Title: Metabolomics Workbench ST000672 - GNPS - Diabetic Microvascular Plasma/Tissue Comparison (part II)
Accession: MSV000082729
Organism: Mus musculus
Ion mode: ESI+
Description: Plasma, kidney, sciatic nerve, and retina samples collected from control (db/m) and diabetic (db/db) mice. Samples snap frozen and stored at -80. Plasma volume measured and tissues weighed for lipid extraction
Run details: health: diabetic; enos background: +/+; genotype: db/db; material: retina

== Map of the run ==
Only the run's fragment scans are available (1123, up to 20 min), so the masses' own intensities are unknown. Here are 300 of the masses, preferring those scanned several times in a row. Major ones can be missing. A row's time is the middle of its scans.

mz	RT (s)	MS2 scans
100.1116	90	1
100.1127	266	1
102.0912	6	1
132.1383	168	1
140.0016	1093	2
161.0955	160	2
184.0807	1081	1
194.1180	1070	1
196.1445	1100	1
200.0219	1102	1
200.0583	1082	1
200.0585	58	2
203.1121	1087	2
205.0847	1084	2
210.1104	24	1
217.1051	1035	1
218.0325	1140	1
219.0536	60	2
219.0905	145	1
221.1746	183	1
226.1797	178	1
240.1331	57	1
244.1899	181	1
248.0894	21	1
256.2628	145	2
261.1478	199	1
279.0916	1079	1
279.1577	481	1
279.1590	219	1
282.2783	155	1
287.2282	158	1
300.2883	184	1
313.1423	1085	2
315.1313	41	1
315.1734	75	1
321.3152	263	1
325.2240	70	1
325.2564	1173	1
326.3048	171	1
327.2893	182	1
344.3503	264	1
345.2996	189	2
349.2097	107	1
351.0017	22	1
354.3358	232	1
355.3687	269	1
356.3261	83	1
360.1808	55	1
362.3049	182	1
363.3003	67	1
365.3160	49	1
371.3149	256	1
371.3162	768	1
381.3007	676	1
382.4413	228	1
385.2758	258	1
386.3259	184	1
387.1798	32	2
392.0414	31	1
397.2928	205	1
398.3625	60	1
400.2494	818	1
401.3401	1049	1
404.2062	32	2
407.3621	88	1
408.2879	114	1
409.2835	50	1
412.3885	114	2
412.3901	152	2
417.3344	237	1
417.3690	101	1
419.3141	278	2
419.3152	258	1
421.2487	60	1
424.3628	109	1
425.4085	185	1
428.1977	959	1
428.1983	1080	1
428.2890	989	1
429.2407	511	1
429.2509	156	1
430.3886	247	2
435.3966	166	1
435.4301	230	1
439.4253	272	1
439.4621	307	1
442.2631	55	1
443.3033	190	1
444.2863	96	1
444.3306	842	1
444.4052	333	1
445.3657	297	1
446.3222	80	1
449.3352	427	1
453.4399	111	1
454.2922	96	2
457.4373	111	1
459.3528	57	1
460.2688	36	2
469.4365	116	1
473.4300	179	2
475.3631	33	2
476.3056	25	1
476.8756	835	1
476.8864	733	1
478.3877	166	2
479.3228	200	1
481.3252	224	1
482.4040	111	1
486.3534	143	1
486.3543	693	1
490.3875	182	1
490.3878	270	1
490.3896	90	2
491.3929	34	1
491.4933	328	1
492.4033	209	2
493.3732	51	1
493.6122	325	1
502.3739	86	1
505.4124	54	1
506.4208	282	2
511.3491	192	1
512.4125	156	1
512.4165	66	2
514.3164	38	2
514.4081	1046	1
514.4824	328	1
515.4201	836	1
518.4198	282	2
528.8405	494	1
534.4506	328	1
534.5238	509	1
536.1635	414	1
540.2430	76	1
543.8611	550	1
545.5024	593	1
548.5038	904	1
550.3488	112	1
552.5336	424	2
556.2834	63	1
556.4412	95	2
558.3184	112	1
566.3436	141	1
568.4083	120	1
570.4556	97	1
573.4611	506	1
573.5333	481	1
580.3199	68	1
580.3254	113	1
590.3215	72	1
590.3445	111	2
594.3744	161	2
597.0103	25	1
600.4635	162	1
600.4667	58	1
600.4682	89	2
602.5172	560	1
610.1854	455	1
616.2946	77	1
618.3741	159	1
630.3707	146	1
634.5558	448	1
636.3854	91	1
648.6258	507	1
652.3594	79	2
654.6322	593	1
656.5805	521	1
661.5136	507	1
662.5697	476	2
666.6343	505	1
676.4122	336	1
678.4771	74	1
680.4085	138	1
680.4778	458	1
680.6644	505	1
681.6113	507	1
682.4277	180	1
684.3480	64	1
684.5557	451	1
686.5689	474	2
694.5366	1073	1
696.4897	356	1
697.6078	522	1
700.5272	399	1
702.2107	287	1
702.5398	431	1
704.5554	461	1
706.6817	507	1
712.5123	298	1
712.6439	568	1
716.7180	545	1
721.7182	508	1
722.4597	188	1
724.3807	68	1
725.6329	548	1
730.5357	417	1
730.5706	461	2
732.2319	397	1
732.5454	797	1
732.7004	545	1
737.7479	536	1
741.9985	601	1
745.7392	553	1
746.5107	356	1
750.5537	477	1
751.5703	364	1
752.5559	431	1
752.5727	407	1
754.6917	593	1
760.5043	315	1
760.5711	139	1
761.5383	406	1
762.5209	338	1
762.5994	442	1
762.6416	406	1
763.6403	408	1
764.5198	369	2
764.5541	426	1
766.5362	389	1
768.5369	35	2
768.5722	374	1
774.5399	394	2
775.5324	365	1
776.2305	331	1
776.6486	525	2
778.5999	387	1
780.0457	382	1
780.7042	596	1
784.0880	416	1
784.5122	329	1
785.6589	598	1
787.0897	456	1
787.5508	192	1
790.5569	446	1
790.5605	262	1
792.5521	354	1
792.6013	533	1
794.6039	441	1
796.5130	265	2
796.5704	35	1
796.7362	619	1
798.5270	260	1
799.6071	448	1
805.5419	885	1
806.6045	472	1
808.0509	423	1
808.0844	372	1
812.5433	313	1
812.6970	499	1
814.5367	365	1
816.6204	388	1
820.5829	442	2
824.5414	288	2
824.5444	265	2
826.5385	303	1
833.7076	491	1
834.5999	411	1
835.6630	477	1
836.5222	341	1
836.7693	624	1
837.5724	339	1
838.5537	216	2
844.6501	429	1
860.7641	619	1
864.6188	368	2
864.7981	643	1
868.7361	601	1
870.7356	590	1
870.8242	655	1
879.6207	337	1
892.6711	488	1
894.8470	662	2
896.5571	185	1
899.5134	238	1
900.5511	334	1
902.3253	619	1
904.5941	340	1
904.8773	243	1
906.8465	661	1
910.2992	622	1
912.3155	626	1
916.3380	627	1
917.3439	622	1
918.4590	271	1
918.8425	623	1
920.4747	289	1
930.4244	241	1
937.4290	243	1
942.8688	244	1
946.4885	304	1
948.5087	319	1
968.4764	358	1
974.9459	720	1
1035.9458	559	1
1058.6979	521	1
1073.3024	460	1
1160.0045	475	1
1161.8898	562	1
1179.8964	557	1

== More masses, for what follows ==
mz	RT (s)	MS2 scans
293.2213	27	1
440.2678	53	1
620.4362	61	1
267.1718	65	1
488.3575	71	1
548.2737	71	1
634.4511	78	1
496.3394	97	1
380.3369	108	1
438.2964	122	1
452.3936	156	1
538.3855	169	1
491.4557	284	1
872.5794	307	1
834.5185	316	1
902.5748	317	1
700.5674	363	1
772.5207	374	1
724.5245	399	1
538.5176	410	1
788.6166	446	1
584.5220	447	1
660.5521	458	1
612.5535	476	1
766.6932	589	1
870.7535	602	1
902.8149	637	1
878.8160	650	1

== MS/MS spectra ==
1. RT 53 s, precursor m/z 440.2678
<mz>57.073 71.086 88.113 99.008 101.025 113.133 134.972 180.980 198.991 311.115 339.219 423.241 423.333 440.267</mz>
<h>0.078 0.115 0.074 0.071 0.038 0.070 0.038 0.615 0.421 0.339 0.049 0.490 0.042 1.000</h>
Likely Docusate, CCCCC(CC)COC(=O)CC(C(=O)OCC(CC)CCCC)S(=O)(=O)O (C20H38O7S, [M+NH4]+). Class: Fatty Acyls.
Possible structures for C20H38O7S [M+NH4]+ (probability): Docusate, CCCCC(CC)COC(=O)CC(C(=O)OCC(CC)CCCC)S(=O)(=O)O, p=76%; 1,4-dioctoxy-1,4-dioxobutane-2-sulfonic acid, CCCCCCCCOC(=O)CC(C(=O)OCCCCCCCC)S(=O)(=O)O, p=4%; something else, p=20%
Assigned peaks: 71.086: C5H11+; 99.008: C4H3O3+; 113.133: C8H17+ (*CC(CC)CCCC); 180.980: C4H5O6S+; 198.991: C4H7O7S+; 311.115: C12H23O7S+ loss of C8H19N; 339.219: C16H35O5S+ loss of C4H7NO2; 423.241: C20H39O7S+ loss of NH3; 440.267: C20H42NO7S+ precursor

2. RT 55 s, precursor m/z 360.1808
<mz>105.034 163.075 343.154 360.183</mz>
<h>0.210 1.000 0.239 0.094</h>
[M+NH4]+ of C20H22O5; a weak lead is Di(propylene glycol) dibenzoate, CC(COCC(C)OC(=O)c1ccccc1)OC(=O)c1ccccc1 or something close to it.
Possible structures for C20H22O5 [M+NH4]+ (probability): Di(propylene glycol) dibenzoate, CC(COCC(C)OC(=O)c1ccccc1)OC(=O)c1ccccc1, p=40%; 3-(3-benzoyloxypropoxy)propyl benzoate, O=C(OCCCOCCCOC(=O)c1ccccc1)c1ccccc1, p=8%; 2-(2-benzoyloxypropoxy)propyl benzoate, CC(COC(=O)c1ccccc1)OCC(C)OC(=O)c1ccccc1, p=4%; 2-(1-benzoyloxypropan-2-yloxy)propyl benzoate, CC(COC(=O)c1ccccc1)OC(C)COC(=O)c1ccccc1, p=3%; something else, p=45%
Assigned peaks: 105.034: C7H5O+; 163.075: C10H11O2+ loss of C10H15NO3; 343.154: C20H23O5+ loss of NH3; 360.183: C20H26NO5+ precursor

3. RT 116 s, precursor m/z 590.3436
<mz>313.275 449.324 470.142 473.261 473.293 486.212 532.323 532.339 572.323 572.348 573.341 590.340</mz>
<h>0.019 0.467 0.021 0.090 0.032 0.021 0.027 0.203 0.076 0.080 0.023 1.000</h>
A weak lead: PE 24:2;O2, C29H54NO10P, [M+H-H2O]+.
Assigned peaks: 313.275: C19H37O3+; 449.324: C27H45O5+ loss of C2H8NO4P; 532.339: C27H51NO7P+ loss of C2H2O2; 590.340: C29H53NO9P+ precursor

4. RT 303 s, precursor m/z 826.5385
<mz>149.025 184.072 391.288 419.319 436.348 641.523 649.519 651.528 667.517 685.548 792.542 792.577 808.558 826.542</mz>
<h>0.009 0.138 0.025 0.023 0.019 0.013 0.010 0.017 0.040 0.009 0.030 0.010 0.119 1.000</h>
Fragments are those of a phosphatidylcholine. Mass fits PC 40:10, C48H76NO8P, as [M+H]+. Only the total of carbons and double bonds is known.
Assigned peaks: 184.072: C5H15NO4P+; 391.288: C27H37NO+•; 826.542: C48H77NO8P+ precursor

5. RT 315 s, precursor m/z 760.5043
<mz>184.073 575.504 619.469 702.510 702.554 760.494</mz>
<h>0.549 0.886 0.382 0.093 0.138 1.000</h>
Lipid PS 34:2 (C40H74NO10P, [M+H]+); chains and positions are not fixed.
Assigned peaks: 184.073: C5H15NO4P+; 575.504: C37H67O4+ loss of C3H8NO6P; 619.469: C34H68O7P+ loss of C6H7NO3

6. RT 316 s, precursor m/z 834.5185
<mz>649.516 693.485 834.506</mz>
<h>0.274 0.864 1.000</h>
Likely the lipid PS 38:4 (C44H78NO10P, [M+Na]+). This ion alone may not settle the call.

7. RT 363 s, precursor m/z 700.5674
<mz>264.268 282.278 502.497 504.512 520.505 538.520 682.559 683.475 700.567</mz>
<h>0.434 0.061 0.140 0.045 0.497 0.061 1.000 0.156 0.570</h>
hexosylceramide; HexCer 18:1;O2/16:0; C40H77NO8; [M+H]+. Double-bond positions are not determined.
Assigned peaks: 264.268: C18H34N+; 282.278: C18H36NO+; 502.497: C34H64NO+ loss of C6H14O7; 504.512: C34H66NO+ loss of C6H12O7; 520.505: C34H66NO2+ loss of C6H12O6; 538.520: C34H68NO3+ loss of C6H10O5; 682.559: C40H76NO7+ loss of H2O; 700.567: C40H78NO8+ precursor

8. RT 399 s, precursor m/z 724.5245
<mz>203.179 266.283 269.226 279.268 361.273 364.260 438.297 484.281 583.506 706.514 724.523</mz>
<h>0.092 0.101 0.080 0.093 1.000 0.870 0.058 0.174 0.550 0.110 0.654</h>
A weak lead: PE O-36:5, C41H74NO7P, [M+H]+.
Assigned peaks: 203.179: C15H23+; 266.283: C18H36N+; 269.226: C20H29+; 279.268: C19H35O+; 361.273: C23H37O3+; 364.260: C18H39NO4P+; 438.297: C21H45NO6P+; 484.281: C25H43NO6P+; 583.506: C39H67O3+ loss of C2H8NO4P; 706.514: C41H73NO6P+ loss of H2O; 724.523: C41H75NO7P+ precursor

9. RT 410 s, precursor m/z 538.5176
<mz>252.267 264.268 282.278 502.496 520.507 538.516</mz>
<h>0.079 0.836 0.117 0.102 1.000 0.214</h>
The fragments point to ceramide: Cer 18:1;O2/16:0, C34H67NO3, [M+H]+. Double-bond positions are not determined.
Assigned peaks: 252.267: C17H34N+; 264.268: C18H34N+; 282.278: C18H36NO+; 502.496: C34H64NO+ loss of 2 H2O; 520.507: C34H66NO2+ loss of H2O; 538.516: C34H68NO3+ precursor

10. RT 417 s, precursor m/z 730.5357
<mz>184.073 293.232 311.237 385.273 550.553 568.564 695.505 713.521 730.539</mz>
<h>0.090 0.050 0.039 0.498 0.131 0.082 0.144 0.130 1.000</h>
Level 3: DG 22:6_22:6 | C47H68O5 | [M+NH4]+. Double-bond positions are not determined.
Assigned peaks: 293.232: C15H33O5+; 311.237: C22H31O+; 385.273: C25H37O3+; 695.505: C47H67O4+ loss of H2O + NH3; 730.539: C47H72NO5+ precursor

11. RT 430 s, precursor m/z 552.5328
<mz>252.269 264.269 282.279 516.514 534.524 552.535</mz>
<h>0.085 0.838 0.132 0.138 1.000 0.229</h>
ceramide; Cer 18:1;O2/17:0; C35H69NO3; [M+H]+. Double-bond positions are not determined.
Assigned peaks: 252.269: C17H34N+; 264.269: C18H34N+; 282.279: C18H36NO+; 516.514: C35H66NO+ loss of 2 H2O; 534.524: C35H68NO2+ loss of H2O; 552.535: C35H70NO3+ precursor

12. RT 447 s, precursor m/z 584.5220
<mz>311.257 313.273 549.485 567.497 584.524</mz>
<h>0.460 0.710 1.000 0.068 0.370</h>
[M+NH4]+ of DG 16:0_16:1, C35H66O5 (rule-based lipid annotation). Double-bond positions are not determined.
Assigned peaks: 311.257: C19H35O3+; 313.273: C19H37O3+; 549.485: C35H65O4+ loss of H2O + NH3; 567.497: C35H67O5+ loss of NH3; 584.524: C35H70NO5+ precursor

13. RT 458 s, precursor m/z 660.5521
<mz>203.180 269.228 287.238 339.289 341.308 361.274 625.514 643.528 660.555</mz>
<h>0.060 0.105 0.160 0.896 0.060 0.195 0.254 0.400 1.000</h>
Lipid: DG 18:1_20:4 (C41H70O5, [M+NH4]+). Chain lengths come from the fragments; sn-positions and double-bond positions are open.
Assigned peaks: 203.180: C15H23+; 269.228: C20H29+; 287.238: C20H31O+; 339.289: C21H39O3+; 361.274: C23H37O3+; 643.528: C41H71O5+ loss of NH3; 660.555: C41H74NO5+ precursor

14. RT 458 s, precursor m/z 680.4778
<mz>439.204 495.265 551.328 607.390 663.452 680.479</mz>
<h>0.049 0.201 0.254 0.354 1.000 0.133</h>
[M+NH4]+ of C42H63O4P; probably Tris(2,4-di-tert-butylphenyl)phosphate, CC(C)(C)c1ccc(OP(=O)(Oc2ccc(C(C)(C)C)cc2C(C)(C)C)Oc2ccc(C(C)(C)C)cc2C(C)(C)C)c(C(C)(C)C)c1 or a near isomer. Class: Organic phosphoric acids and derivatives.
Possible structures for C42H63O4P [M+NH4]+ (probability): Tris(2,4-di-tert-butylphenyl)phosphate, CC(C)(C)c1ccc(OP(=O)(Oc2ccc(C(C)(C)C)cc2C(C)(C)C)Oc2ccc(C(C)(C)C)cc2C(C)(C)C)c(C(C)(C)C)c1, p=36%; tris(3,5-ditert-butylphenyl) phosphate, CC(C)(C)c1cc(OP(=O)(Oc2cc(C(C)(C)C)cc(C(C)(C)C)c2)Oc2cc(C(C)(C)C)cc(C(C)(C)C)c2)cc(C(C)(C)C)c1, p=4%; something else, p=60%
Assigned peaks: 439.204: C26H32O4P+; 495.265: C30H40O4P+ loss of C12H27N; 551.328: C34H48O4P+ loss of C8H19N; 607.390: C38H56O4P+ loss of C4H11N; 663.452: C42H64O4P+ loss of NH3; 680.479: C42H67NO4P+ precursor

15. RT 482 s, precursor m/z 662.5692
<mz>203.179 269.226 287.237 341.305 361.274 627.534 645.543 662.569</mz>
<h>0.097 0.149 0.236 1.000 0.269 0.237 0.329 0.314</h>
diacylglycerol; DG 18:0_20:4; C41H72O5; [M+NH4]+.
Assigned peaks: 203.179: C15H23+; 269.226: C20H29+; 287.237: C20H31O+; 341.305: C21H41O3+; 361.274: C23H37O3+; 627.534: C41H71O4+ loss of H2O + NH3; 645.543: C41H73O5+ loss of NH3; 662.569: C41H76NO5+ precursor

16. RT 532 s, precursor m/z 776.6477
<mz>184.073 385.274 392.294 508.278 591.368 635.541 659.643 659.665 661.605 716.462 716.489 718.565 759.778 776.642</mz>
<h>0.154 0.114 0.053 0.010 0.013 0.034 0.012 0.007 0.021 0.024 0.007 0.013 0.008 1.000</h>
[M+H]+ of PC O-36:0, C44H90NO7P (rule-based lipid annotation).
Assigned peaks: 184.073: C5H15NO4P+; 635.541: C36H76O6P+ loss of C8H15NO; 659.643: C41H88O3P+ loss of C3H3NO4

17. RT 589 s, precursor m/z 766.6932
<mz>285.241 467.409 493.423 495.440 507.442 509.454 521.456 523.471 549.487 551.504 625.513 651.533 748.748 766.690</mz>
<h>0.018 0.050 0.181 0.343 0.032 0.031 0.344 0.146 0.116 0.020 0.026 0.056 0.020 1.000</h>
Lipid: TG 44:1 (C47H88O6, [M+NH4]+). Only the total of carbons and double bonds is known.
Assigned peaks: 285.241: C17H33O3+; 467.409: C29H55O4+; 493.423: C31H57O4+; 495.440: C31H59O4+; 507.442: C32H59O4+; 509.454: C32H61O4+; 521.456: C33H61O4+; 523.471: C33H63O4+; 549.487: C35H65O4+; 551.504: C35H67O4+; 766.690: C47H92NO6+ precursor

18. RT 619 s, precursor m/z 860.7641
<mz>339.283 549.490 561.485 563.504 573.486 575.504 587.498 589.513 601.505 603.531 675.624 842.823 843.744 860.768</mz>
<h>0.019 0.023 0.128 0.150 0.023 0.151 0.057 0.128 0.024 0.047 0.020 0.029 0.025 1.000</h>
Lipid: TG 51:3 (C54H98O6, [M+NH4]+). Only the total of carbons and double bonds is known.
Assigned peaks: 549.490: C35H65O4+; 561.485: C36H65O4+; 563.504: C36H67O4+; 573.486: C37H65O4+; 575.504: C37H67O4+; 601.505: C38H67NO4+•; 603.531: C39H71O4+; 675.624: C44H83O4+ loss of C10H19NO2; 843.744: C54H99O6+ loss of NH3; 860.768: C54H102NO6+ precursor

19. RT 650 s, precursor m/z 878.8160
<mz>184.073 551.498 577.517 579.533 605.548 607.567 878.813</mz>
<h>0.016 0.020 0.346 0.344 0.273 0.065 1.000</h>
triacylglycerol; TG 52:1; C55H104O6; [M+NH4]+.
Assigned peaks: 577.517: C37H69O4+; 579.533: C37H71O4+; 605.548: C39H73O4+; 607.567: C39H75O4+; 878.813: C55H108NO6+ precursor

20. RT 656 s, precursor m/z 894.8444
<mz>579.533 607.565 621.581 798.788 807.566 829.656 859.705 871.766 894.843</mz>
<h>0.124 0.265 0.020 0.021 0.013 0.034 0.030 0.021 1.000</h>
triacylglycerol; TG 53:0; C56H108O6; [M+NH4]+.
Assigned peaks: 579.533: C37H71O4+; 607.565: C39H75O4+; 621.581: C40H77O4+; 798.788: C50H104NO5+ loss of C6H8O; 894.843: C56H112NO6+ precursor

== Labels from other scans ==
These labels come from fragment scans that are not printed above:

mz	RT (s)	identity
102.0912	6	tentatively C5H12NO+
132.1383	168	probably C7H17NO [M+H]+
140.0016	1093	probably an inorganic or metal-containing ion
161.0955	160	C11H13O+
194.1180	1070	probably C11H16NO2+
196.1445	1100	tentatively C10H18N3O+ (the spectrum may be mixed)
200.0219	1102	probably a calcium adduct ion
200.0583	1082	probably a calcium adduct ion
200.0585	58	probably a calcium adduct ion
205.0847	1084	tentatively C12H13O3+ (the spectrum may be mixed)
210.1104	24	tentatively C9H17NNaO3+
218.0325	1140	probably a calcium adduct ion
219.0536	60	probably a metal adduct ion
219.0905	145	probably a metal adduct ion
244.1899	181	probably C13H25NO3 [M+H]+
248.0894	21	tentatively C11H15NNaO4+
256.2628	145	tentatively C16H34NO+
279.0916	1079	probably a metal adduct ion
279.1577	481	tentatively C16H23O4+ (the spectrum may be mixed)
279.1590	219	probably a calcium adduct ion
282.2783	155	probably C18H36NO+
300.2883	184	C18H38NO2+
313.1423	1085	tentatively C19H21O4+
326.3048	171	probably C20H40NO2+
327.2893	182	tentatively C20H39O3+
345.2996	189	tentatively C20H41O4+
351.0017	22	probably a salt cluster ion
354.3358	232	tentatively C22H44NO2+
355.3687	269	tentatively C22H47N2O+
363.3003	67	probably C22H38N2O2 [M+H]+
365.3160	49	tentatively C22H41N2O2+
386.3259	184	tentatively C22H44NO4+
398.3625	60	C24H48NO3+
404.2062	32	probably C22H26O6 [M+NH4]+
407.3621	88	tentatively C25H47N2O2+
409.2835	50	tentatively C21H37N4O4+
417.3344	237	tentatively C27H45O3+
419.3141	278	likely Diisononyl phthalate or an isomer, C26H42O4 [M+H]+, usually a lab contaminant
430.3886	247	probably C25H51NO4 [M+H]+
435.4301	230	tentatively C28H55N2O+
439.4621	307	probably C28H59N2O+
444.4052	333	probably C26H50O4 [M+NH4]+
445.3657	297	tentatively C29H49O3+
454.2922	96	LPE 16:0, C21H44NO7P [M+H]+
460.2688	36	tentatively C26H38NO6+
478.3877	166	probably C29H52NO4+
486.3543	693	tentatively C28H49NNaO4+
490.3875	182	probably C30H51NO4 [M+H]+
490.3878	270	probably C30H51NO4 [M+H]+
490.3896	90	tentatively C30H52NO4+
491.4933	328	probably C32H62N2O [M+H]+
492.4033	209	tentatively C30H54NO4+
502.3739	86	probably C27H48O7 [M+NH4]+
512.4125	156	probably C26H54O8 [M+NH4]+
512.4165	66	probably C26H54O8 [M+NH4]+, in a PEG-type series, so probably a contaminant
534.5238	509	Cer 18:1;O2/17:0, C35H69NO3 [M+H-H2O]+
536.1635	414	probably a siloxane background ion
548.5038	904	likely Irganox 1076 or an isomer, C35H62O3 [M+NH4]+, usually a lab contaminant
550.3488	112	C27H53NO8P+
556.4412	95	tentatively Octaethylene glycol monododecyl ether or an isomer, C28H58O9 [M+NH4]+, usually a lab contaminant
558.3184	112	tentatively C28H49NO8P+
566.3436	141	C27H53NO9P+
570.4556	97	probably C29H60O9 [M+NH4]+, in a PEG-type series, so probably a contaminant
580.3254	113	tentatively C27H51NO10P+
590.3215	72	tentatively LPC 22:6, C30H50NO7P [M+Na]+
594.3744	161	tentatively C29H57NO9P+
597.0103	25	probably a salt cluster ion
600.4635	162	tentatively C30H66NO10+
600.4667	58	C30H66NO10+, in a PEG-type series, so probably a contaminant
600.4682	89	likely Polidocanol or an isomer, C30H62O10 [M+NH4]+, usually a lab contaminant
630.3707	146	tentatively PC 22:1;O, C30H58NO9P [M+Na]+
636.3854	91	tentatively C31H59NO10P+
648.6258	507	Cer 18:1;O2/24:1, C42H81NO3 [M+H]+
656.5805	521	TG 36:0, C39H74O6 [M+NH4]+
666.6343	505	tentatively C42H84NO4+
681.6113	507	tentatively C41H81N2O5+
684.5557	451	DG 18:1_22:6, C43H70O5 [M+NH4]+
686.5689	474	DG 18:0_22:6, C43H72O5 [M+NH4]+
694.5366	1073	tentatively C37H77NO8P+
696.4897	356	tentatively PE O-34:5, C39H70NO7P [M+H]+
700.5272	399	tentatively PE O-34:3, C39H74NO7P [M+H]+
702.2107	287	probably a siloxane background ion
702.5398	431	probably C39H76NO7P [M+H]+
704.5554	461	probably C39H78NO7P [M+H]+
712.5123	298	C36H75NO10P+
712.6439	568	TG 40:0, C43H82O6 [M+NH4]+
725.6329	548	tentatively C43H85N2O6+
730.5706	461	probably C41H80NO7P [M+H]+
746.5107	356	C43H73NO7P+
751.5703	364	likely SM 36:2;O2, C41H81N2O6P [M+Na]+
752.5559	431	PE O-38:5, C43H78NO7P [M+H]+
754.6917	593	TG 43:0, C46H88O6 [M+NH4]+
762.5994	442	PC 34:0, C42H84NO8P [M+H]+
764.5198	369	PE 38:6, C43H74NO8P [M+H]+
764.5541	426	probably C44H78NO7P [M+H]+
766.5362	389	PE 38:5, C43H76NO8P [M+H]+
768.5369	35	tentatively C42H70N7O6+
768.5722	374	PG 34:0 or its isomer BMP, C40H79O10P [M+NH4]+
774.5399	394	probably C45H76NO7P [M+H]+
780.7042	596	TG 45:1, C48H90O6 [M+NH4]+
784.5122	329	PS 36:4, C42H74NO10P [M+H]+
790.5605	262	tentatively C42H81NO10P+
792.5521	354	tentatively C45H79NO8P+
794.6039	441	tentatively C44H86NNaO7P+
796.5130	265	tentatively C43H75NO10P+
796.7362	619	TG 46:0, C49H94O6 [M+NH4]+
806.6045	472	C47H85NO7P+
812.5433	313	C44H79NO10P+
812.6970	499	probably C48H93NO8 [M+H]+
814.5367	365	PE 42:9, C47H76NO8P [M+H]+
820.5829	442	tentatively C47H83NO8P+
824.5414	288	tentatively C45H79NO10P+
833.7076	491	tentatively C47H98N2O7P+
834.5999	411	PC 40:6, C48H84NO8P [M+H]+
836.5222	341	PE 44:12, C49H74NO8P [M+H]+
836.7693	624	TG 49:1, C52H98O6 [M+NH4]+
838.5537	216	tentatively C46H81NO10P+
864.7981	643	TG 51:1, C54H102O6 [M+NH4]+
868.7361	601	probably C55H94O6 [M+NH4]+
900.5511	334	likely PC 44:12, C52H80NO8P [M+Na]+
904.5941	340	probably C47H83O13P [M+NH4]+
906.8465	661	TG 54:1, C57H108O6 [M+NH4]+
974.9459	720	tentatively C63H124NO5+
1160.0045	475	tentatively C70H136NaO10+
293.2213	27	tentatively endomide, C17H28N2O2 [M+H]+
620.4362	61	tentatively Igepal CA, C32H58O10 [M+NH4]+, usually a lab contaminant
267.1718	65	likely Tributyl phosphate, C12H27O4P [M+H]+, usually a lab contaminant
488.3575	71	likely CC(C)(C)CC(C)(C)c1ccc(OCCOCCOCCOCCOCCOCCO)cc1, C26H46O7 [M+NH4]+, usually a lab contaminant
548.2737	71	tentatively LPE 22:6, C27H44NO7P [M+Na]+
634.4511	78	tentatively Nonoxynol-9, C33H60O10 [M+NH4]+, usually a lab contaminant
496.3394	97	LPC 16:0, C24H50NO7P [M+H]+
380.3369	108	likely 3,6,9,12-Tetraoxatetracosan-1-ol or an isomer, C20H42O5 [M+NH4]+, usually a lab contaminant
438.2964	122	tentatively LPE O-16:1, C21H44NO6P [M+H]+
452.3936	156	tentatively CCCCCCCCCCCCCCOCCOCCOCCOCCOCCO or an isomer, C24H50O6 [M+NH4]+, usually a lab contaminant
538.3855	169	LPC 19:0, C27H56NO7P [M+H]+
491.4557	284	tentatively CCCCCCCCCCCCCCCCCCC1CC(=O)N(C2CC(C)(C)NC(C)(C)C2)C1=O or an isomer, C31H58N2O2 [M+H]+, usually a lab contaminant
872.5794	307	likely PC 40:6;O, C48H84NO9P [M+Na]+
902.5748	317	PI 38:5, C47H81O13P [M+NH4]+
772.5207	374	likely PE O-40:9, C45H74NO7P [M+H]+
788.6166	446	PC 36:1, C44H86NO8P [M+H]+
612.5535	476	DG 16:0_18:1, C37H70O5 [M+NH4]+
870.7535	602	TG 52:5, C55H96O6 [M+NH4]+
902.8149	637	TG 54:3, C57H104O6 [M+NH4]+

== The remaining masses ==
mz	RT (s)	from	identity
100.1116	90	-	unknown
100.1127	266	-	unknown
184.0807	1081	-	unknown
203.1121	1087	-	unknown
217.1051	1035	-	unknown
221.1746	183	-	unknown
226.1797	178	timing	probably [M+H-H2O]+ of the molecule that gives 244.1899 (C13H25NO3)
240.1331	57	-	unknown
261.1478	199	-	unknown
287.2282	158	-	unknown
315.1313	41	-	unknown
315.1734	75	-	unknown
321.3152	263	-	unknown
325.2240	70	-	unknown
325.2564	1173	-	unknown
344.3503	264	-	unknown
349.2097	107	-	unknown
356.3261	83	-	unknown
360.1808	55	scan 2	tentatively Di(propylene glycol) dibenzoate or an isomer, C20H22O5 [M+NH4]+, usually a lab contaminant
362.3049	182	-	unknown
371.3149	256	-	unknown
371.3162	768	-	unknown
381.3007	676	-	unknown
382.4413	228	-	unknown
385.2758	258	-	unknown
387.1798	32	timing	probably [M+H]+ of the molecule that gives 404.2062 (C22H26O6)
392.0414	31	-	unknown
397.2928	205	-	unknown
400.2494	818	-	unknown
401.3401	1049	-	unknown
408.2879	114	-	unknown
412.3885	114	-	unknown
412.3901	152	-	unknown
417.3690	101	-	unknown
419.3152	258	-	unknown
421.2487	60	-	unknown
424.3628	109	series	likely an ethoxylated polymer, one of a series 44.026 Da apart in neutral mass
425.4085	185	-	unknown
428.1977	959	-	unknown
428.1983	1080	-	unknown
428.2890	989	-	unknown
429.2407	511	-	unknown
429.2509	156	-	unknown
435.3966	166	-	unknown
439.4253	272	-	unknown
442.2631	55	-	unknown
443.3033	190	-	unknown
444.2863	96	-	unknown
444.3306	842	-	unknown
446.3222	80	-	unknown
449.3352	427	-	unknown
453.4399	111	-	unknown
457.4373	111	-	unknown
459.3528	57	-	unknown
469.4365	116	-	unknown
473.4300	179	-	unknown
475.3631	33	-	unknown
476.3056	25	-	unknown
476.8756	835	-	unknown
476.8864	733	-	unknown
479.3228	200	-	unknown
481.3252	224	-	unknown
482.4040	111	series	likely an ethoxylated polymer, one of a series 44.026 Da apart in neutral mass
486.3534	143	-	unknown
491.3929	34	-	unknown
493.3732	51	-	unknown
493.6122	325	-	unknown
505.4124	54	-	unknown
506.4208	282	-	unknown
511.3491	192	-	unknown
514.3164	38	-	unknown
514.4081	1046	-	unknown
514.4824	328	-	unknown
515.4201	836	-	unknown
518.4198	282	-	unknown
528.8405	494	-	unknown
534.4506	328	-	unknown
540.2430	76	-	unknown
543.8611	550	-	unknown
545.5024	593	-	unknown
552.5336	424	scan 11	Cer 18:1;O2/17:0, C35H69NO3 [M+H]+
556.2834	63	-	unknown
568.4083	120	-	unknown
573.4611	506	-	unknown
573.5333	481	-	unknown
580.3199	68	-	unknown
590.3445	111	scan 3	tentatively PE 24:2;O2, C29H54NO10P [M+H-H2O]+
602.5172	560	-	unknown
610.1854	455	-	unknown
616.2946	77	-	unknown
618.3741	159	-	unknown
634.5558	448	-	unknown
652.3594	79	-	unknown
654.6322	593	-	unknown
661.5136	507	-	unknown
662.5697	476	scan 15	DG 18:0_20:4, C41H72O5 [M+NH4]+
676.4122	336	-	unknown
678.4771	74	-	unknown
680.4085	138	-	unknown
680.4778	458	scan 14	likely Tris(2,4-di-tert-butylphenyl)phosphate or an isomer, C42H63O4P [M+NH4]+, usually a lab contaminant
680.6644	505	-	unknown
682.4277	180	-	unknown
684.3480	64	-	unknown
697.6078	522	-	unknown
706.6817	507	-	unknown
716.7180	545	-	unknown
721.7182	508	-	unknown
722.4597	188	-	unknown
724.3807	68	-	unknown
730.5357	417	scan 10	DG 22:6_22:6, C47H68O5 [M+NH4]+
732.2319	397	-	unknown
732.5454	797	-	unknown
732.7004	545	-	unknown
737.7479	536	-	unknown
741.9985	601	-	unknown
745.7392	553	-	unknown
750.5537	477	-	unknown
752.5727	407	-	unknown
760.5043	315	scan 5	PS 34:2, C40H74NO10P [M+H]+
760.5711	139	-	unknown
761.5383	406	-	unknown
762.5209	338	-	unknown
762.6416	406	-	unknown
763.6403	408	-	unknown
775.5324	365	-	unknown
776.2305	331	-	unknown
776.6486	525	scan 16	PC O-36:0, C44H90NO7P [M+H]+
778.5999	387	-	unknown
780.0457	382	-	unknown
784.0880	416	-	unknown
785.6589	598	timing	probably [M+Na]+ of the molecule that gives 780.7042 (TG 45:1)
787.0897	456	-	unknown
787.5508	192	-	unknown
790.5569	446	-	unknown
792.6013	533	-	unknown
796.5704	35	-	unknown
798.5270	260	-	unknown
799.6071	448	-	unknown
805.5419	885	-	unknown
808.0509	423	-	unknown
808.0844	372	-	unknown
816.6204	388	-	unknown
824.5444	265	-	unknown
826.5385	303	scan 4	PC 40:10, C48H76NO8P [M+H]+
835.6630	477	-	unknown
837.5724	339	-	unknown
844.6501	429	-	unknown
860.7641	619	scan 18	TG 51:3, C54H98O6 [M+NH4]+
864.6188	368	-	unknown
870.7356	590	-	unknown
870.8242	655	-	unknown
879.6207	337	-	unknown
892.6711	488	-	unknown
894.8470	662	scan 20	TG 53:0, C56H108O6 [M+NH4]+
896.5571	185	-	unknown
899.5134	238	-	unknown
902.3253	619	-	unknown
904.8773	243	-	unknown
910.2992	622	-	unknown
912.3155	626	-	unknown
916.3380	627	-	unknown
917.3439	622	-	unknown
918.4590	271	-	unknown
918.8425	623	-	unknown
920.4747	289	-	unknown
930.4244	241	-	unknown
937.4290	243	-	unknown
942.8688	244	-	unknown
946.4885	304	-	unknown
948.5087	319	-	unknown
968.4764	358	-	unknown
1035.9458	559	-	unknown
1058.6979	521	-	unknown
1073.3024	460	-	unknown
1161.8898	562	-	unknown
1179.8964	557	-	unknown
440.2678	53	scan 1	likely Docusate, C20H38O7S [M+NH4]+, usually a lab contaminant
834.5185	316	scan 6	likely PS 38:4, C44H78NO10P [M+Na]+
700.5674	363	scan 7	HexCer 18:1;O2/16:0, C40H77NO8 [M+H]+
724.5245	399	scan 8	tentatively PE O-36:5, C41H74NO7P [M+H]+
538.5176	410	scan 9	Cer 18:1;O2/16:0, C34H67NO3 [M+H]+
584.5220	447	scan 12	DG 16:0_16:1, C35H66O5 [M+NH4]+
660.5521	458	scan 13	DG 18:1_20:4, C41H70O5 [M+NH4]+
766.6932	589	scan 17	TG 44:1, C47H88O6 [M+NH4]+
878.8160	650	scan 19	TG 52:1, C55H104O6 [M+NH4]+

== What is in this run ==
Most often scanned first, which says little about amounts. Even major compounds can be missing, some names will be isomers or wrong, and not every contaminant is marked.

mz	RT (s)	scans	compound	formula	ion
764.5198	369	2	PE 38:6	C43H74NO8P	[M+H]+
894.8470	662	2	TG 53:0	C56H108O6	[M+NH4]+
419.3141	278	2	likely Diisononyl phthalate or an isomer, usually a lab contaminant	C26H42O4	[M+H]+
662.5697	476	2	DG 18:0_20:4	C41H72O5	[M+NH4]+
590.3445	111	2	tentatively PE 24:2;O2	C29H54NO10P	[M+H-H2O]+
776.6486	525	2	PC O-36:0	C44H90NO7P	[M+H]+
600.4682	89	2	likely Polidocanol or an isomer, usually a lab contaminant	C30H62O10	[M+NH4]+
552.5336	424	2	Cer 18:1;O2/17:0	C35H69NO3	[M+H]+
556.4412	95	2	tentatively Octaethylene glycol monododecyl ether or an isomer, usually a lab contaminant	C28H58O9	[M+NH4]+
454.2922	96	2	LPE 16:0	C21H44NO7P	[M+H]+
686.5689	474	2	DG 18:0_22:6	C43H72O5	[M+NH4]+
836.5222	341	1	PE 44:12	C49H74NO8P	[M+H]+
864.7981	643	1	TG 51:1	C54H102O6	[M+NH4]+
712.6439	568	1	TG 40:0	C43H82O6	[M+NH4]+
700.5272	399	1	tentatively PE O-34:3	C39H74NO7P	[M+H]+
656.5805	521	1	TG 36:0	C39H74O6	[M+NH4]+
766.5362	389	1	PE 38:5	C43H76NO8P	[M+H]+
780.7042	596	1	TG 45:1	C48H90O6	[M+NH4]+
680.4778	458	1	likely Tris(2,4-di-tert-butylphenyl)phosphate or an isomer, usually a lab contaminant	C42H63O4P	[M+NH4]+
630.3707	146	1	tentatively PC 22:1;O	C30H58NO9P	[M+Na]+
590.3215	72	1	tentatively LPC 22:6	C30H50NO7P	[M+Na]+
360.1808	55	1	tentatively Di(propylene glycol) dibenzoate or an isomer, usually a lab contaminant	C20H22O5	[M+NH4]+
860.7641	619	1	TG 51:3	C54H98O6	[M+NH4]+
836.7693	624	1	TG 49:1	C52H98O6	[M+NH4]+
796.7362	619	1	TG 46:0	C49H94O6	[M+NH4]+
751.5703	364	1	likely SM 36:2;O2	C41H81N2O6P	[M+Na]+
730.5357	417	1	DG 22:6_22:6	C47H68O5	[M+NH4]+
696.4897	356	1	tentatively PE O-34:5	C39H70NO7P	[M+H]+
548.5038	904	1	likely Irganox 1076 or an isomer, usually a lab contaminant	C35H62O3	[M+NH4]+
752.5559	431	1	PE O-38:5	C43H78NO7P	[M+H]+
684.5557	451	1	DG 18:1_22:6	C43H70O5	[M+NH4]+
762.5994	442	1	PC 34:0	C42H84NO8P	[M+H]+
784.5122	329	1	PS 36:4	C42H74NO10P	[M+H]+
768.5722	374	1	PG 34:0 or its isomer BMP	C40H79O10P	[M+NH4]+
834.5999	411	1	PC 40:6	C48H84NO8P	[M+H]+
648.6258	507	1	Cer 18:1;O2/24:1	C42H81NO3	[M+H]+
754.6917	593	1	TG 43:0	C46H88O6	[M+NH4]+
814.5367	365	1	PE 42:9	C47H76NO8P	[M+H]+
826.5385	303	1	PC 40:10	C48H76NO8P	[M+H]+
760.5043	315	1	PS 34:2	C40H74NO10P	[M+H]+
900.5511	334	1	likely PC 44:12	C52H80NO8P	[M+Na]+
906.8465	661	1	TG 54:1	C57H108O6	[M+NH4]+
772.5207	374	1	likely PE O-40:9	C45H74NO7P	[M+H]+
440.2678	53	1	likely Docusate, usually a lab contaminant	C20H38O7S	[M+NH4]+
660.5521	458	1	DG 18:1_20:4	C41H70O5	[M+NH4]+
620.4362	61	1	tentatively Igepal CA, usually a lab contaminant	C32H58O10	[M+NH4]+
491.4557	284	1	tentatively CCCCCCCCCCCCCCCCCCC1CC(=O)N(C2CC(C)(C)NC(C)(C)C2)C1=O or an isomer, usually a lab contaminant	C31H58N2O2	[M+H]+
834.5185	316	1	likely PS 38:4	C44H78NO10P	[M+Na]+
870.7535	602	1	TG 52:5	C55H96O6	[M+NH4]+
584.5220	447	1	DG 16:0_16:1	C35H66O5	[M+NH4]+
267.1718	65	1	likely Tributyl phosphate, usually a lab contaminant	C12H27O4P	[M+H]+
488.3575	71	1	likely CC(C)(C)CC(C)(C)c1ccc(OCCOCCOCCOCCOCCOCCO)cc1, usually a lab contaminant	C26H46O7	[M+NH4]+
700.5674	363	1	HexCer 18:1;O2/16:0	C40H77NO8	[M+H]+
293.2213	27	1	tentatively endomide	C17H28N2O2	[M+H]+
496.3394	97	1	LPC 16:0	C24H50NO7P	[M+H]+
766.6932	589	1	TG 44:1	C47H88O6	[M+NH4]+
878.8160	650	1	TG 52:1	C55H104O6	[M+NH4]+
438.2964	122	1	tentatively LPE O-16:1	C21H44NO6P	[M+H]+
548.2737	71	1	tentatively LPE 22:6	C27H44NO7P	[M+Na]+
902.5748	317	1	PI 38:5	C47H81O13P	[M+NH4]+
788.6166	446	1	PC 36:1	C44H86NO8P	[M+H]+
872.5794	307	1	likely PC 40:6;O	C48H84NO9P	[M+Na]+
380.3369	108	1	likely 3,6,9,12-Tetraoxatetracosan-1-ol or an isomer, usually a lab contaminant	C20H42O5	[M+NH4]+
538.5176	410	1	Cer 18:1;O2/16:0	C34H67NO3	[M+H]+
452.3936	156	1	tentatively CCCCCCCCCCCCCCOCCOCCOCCOCCOCCO or an isomer, usually a lab contaminant	C24H50O6	[M+NH4]+
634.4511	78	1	tentatively Nonoxynol-9, usually a lab contaminant	C33H60O10	[M+NH4]+
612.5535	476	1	DG 16:0_18:1	C37H70O5	[M+NH4]+
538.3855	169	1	LPC 19:0	C27H56NO7P	[M+H]+
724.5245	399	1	tentatively PE O-36:5	C41H74NO7P	[M+H]+
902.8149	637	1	TG 54:3	C57H104O6	[M+NH4]+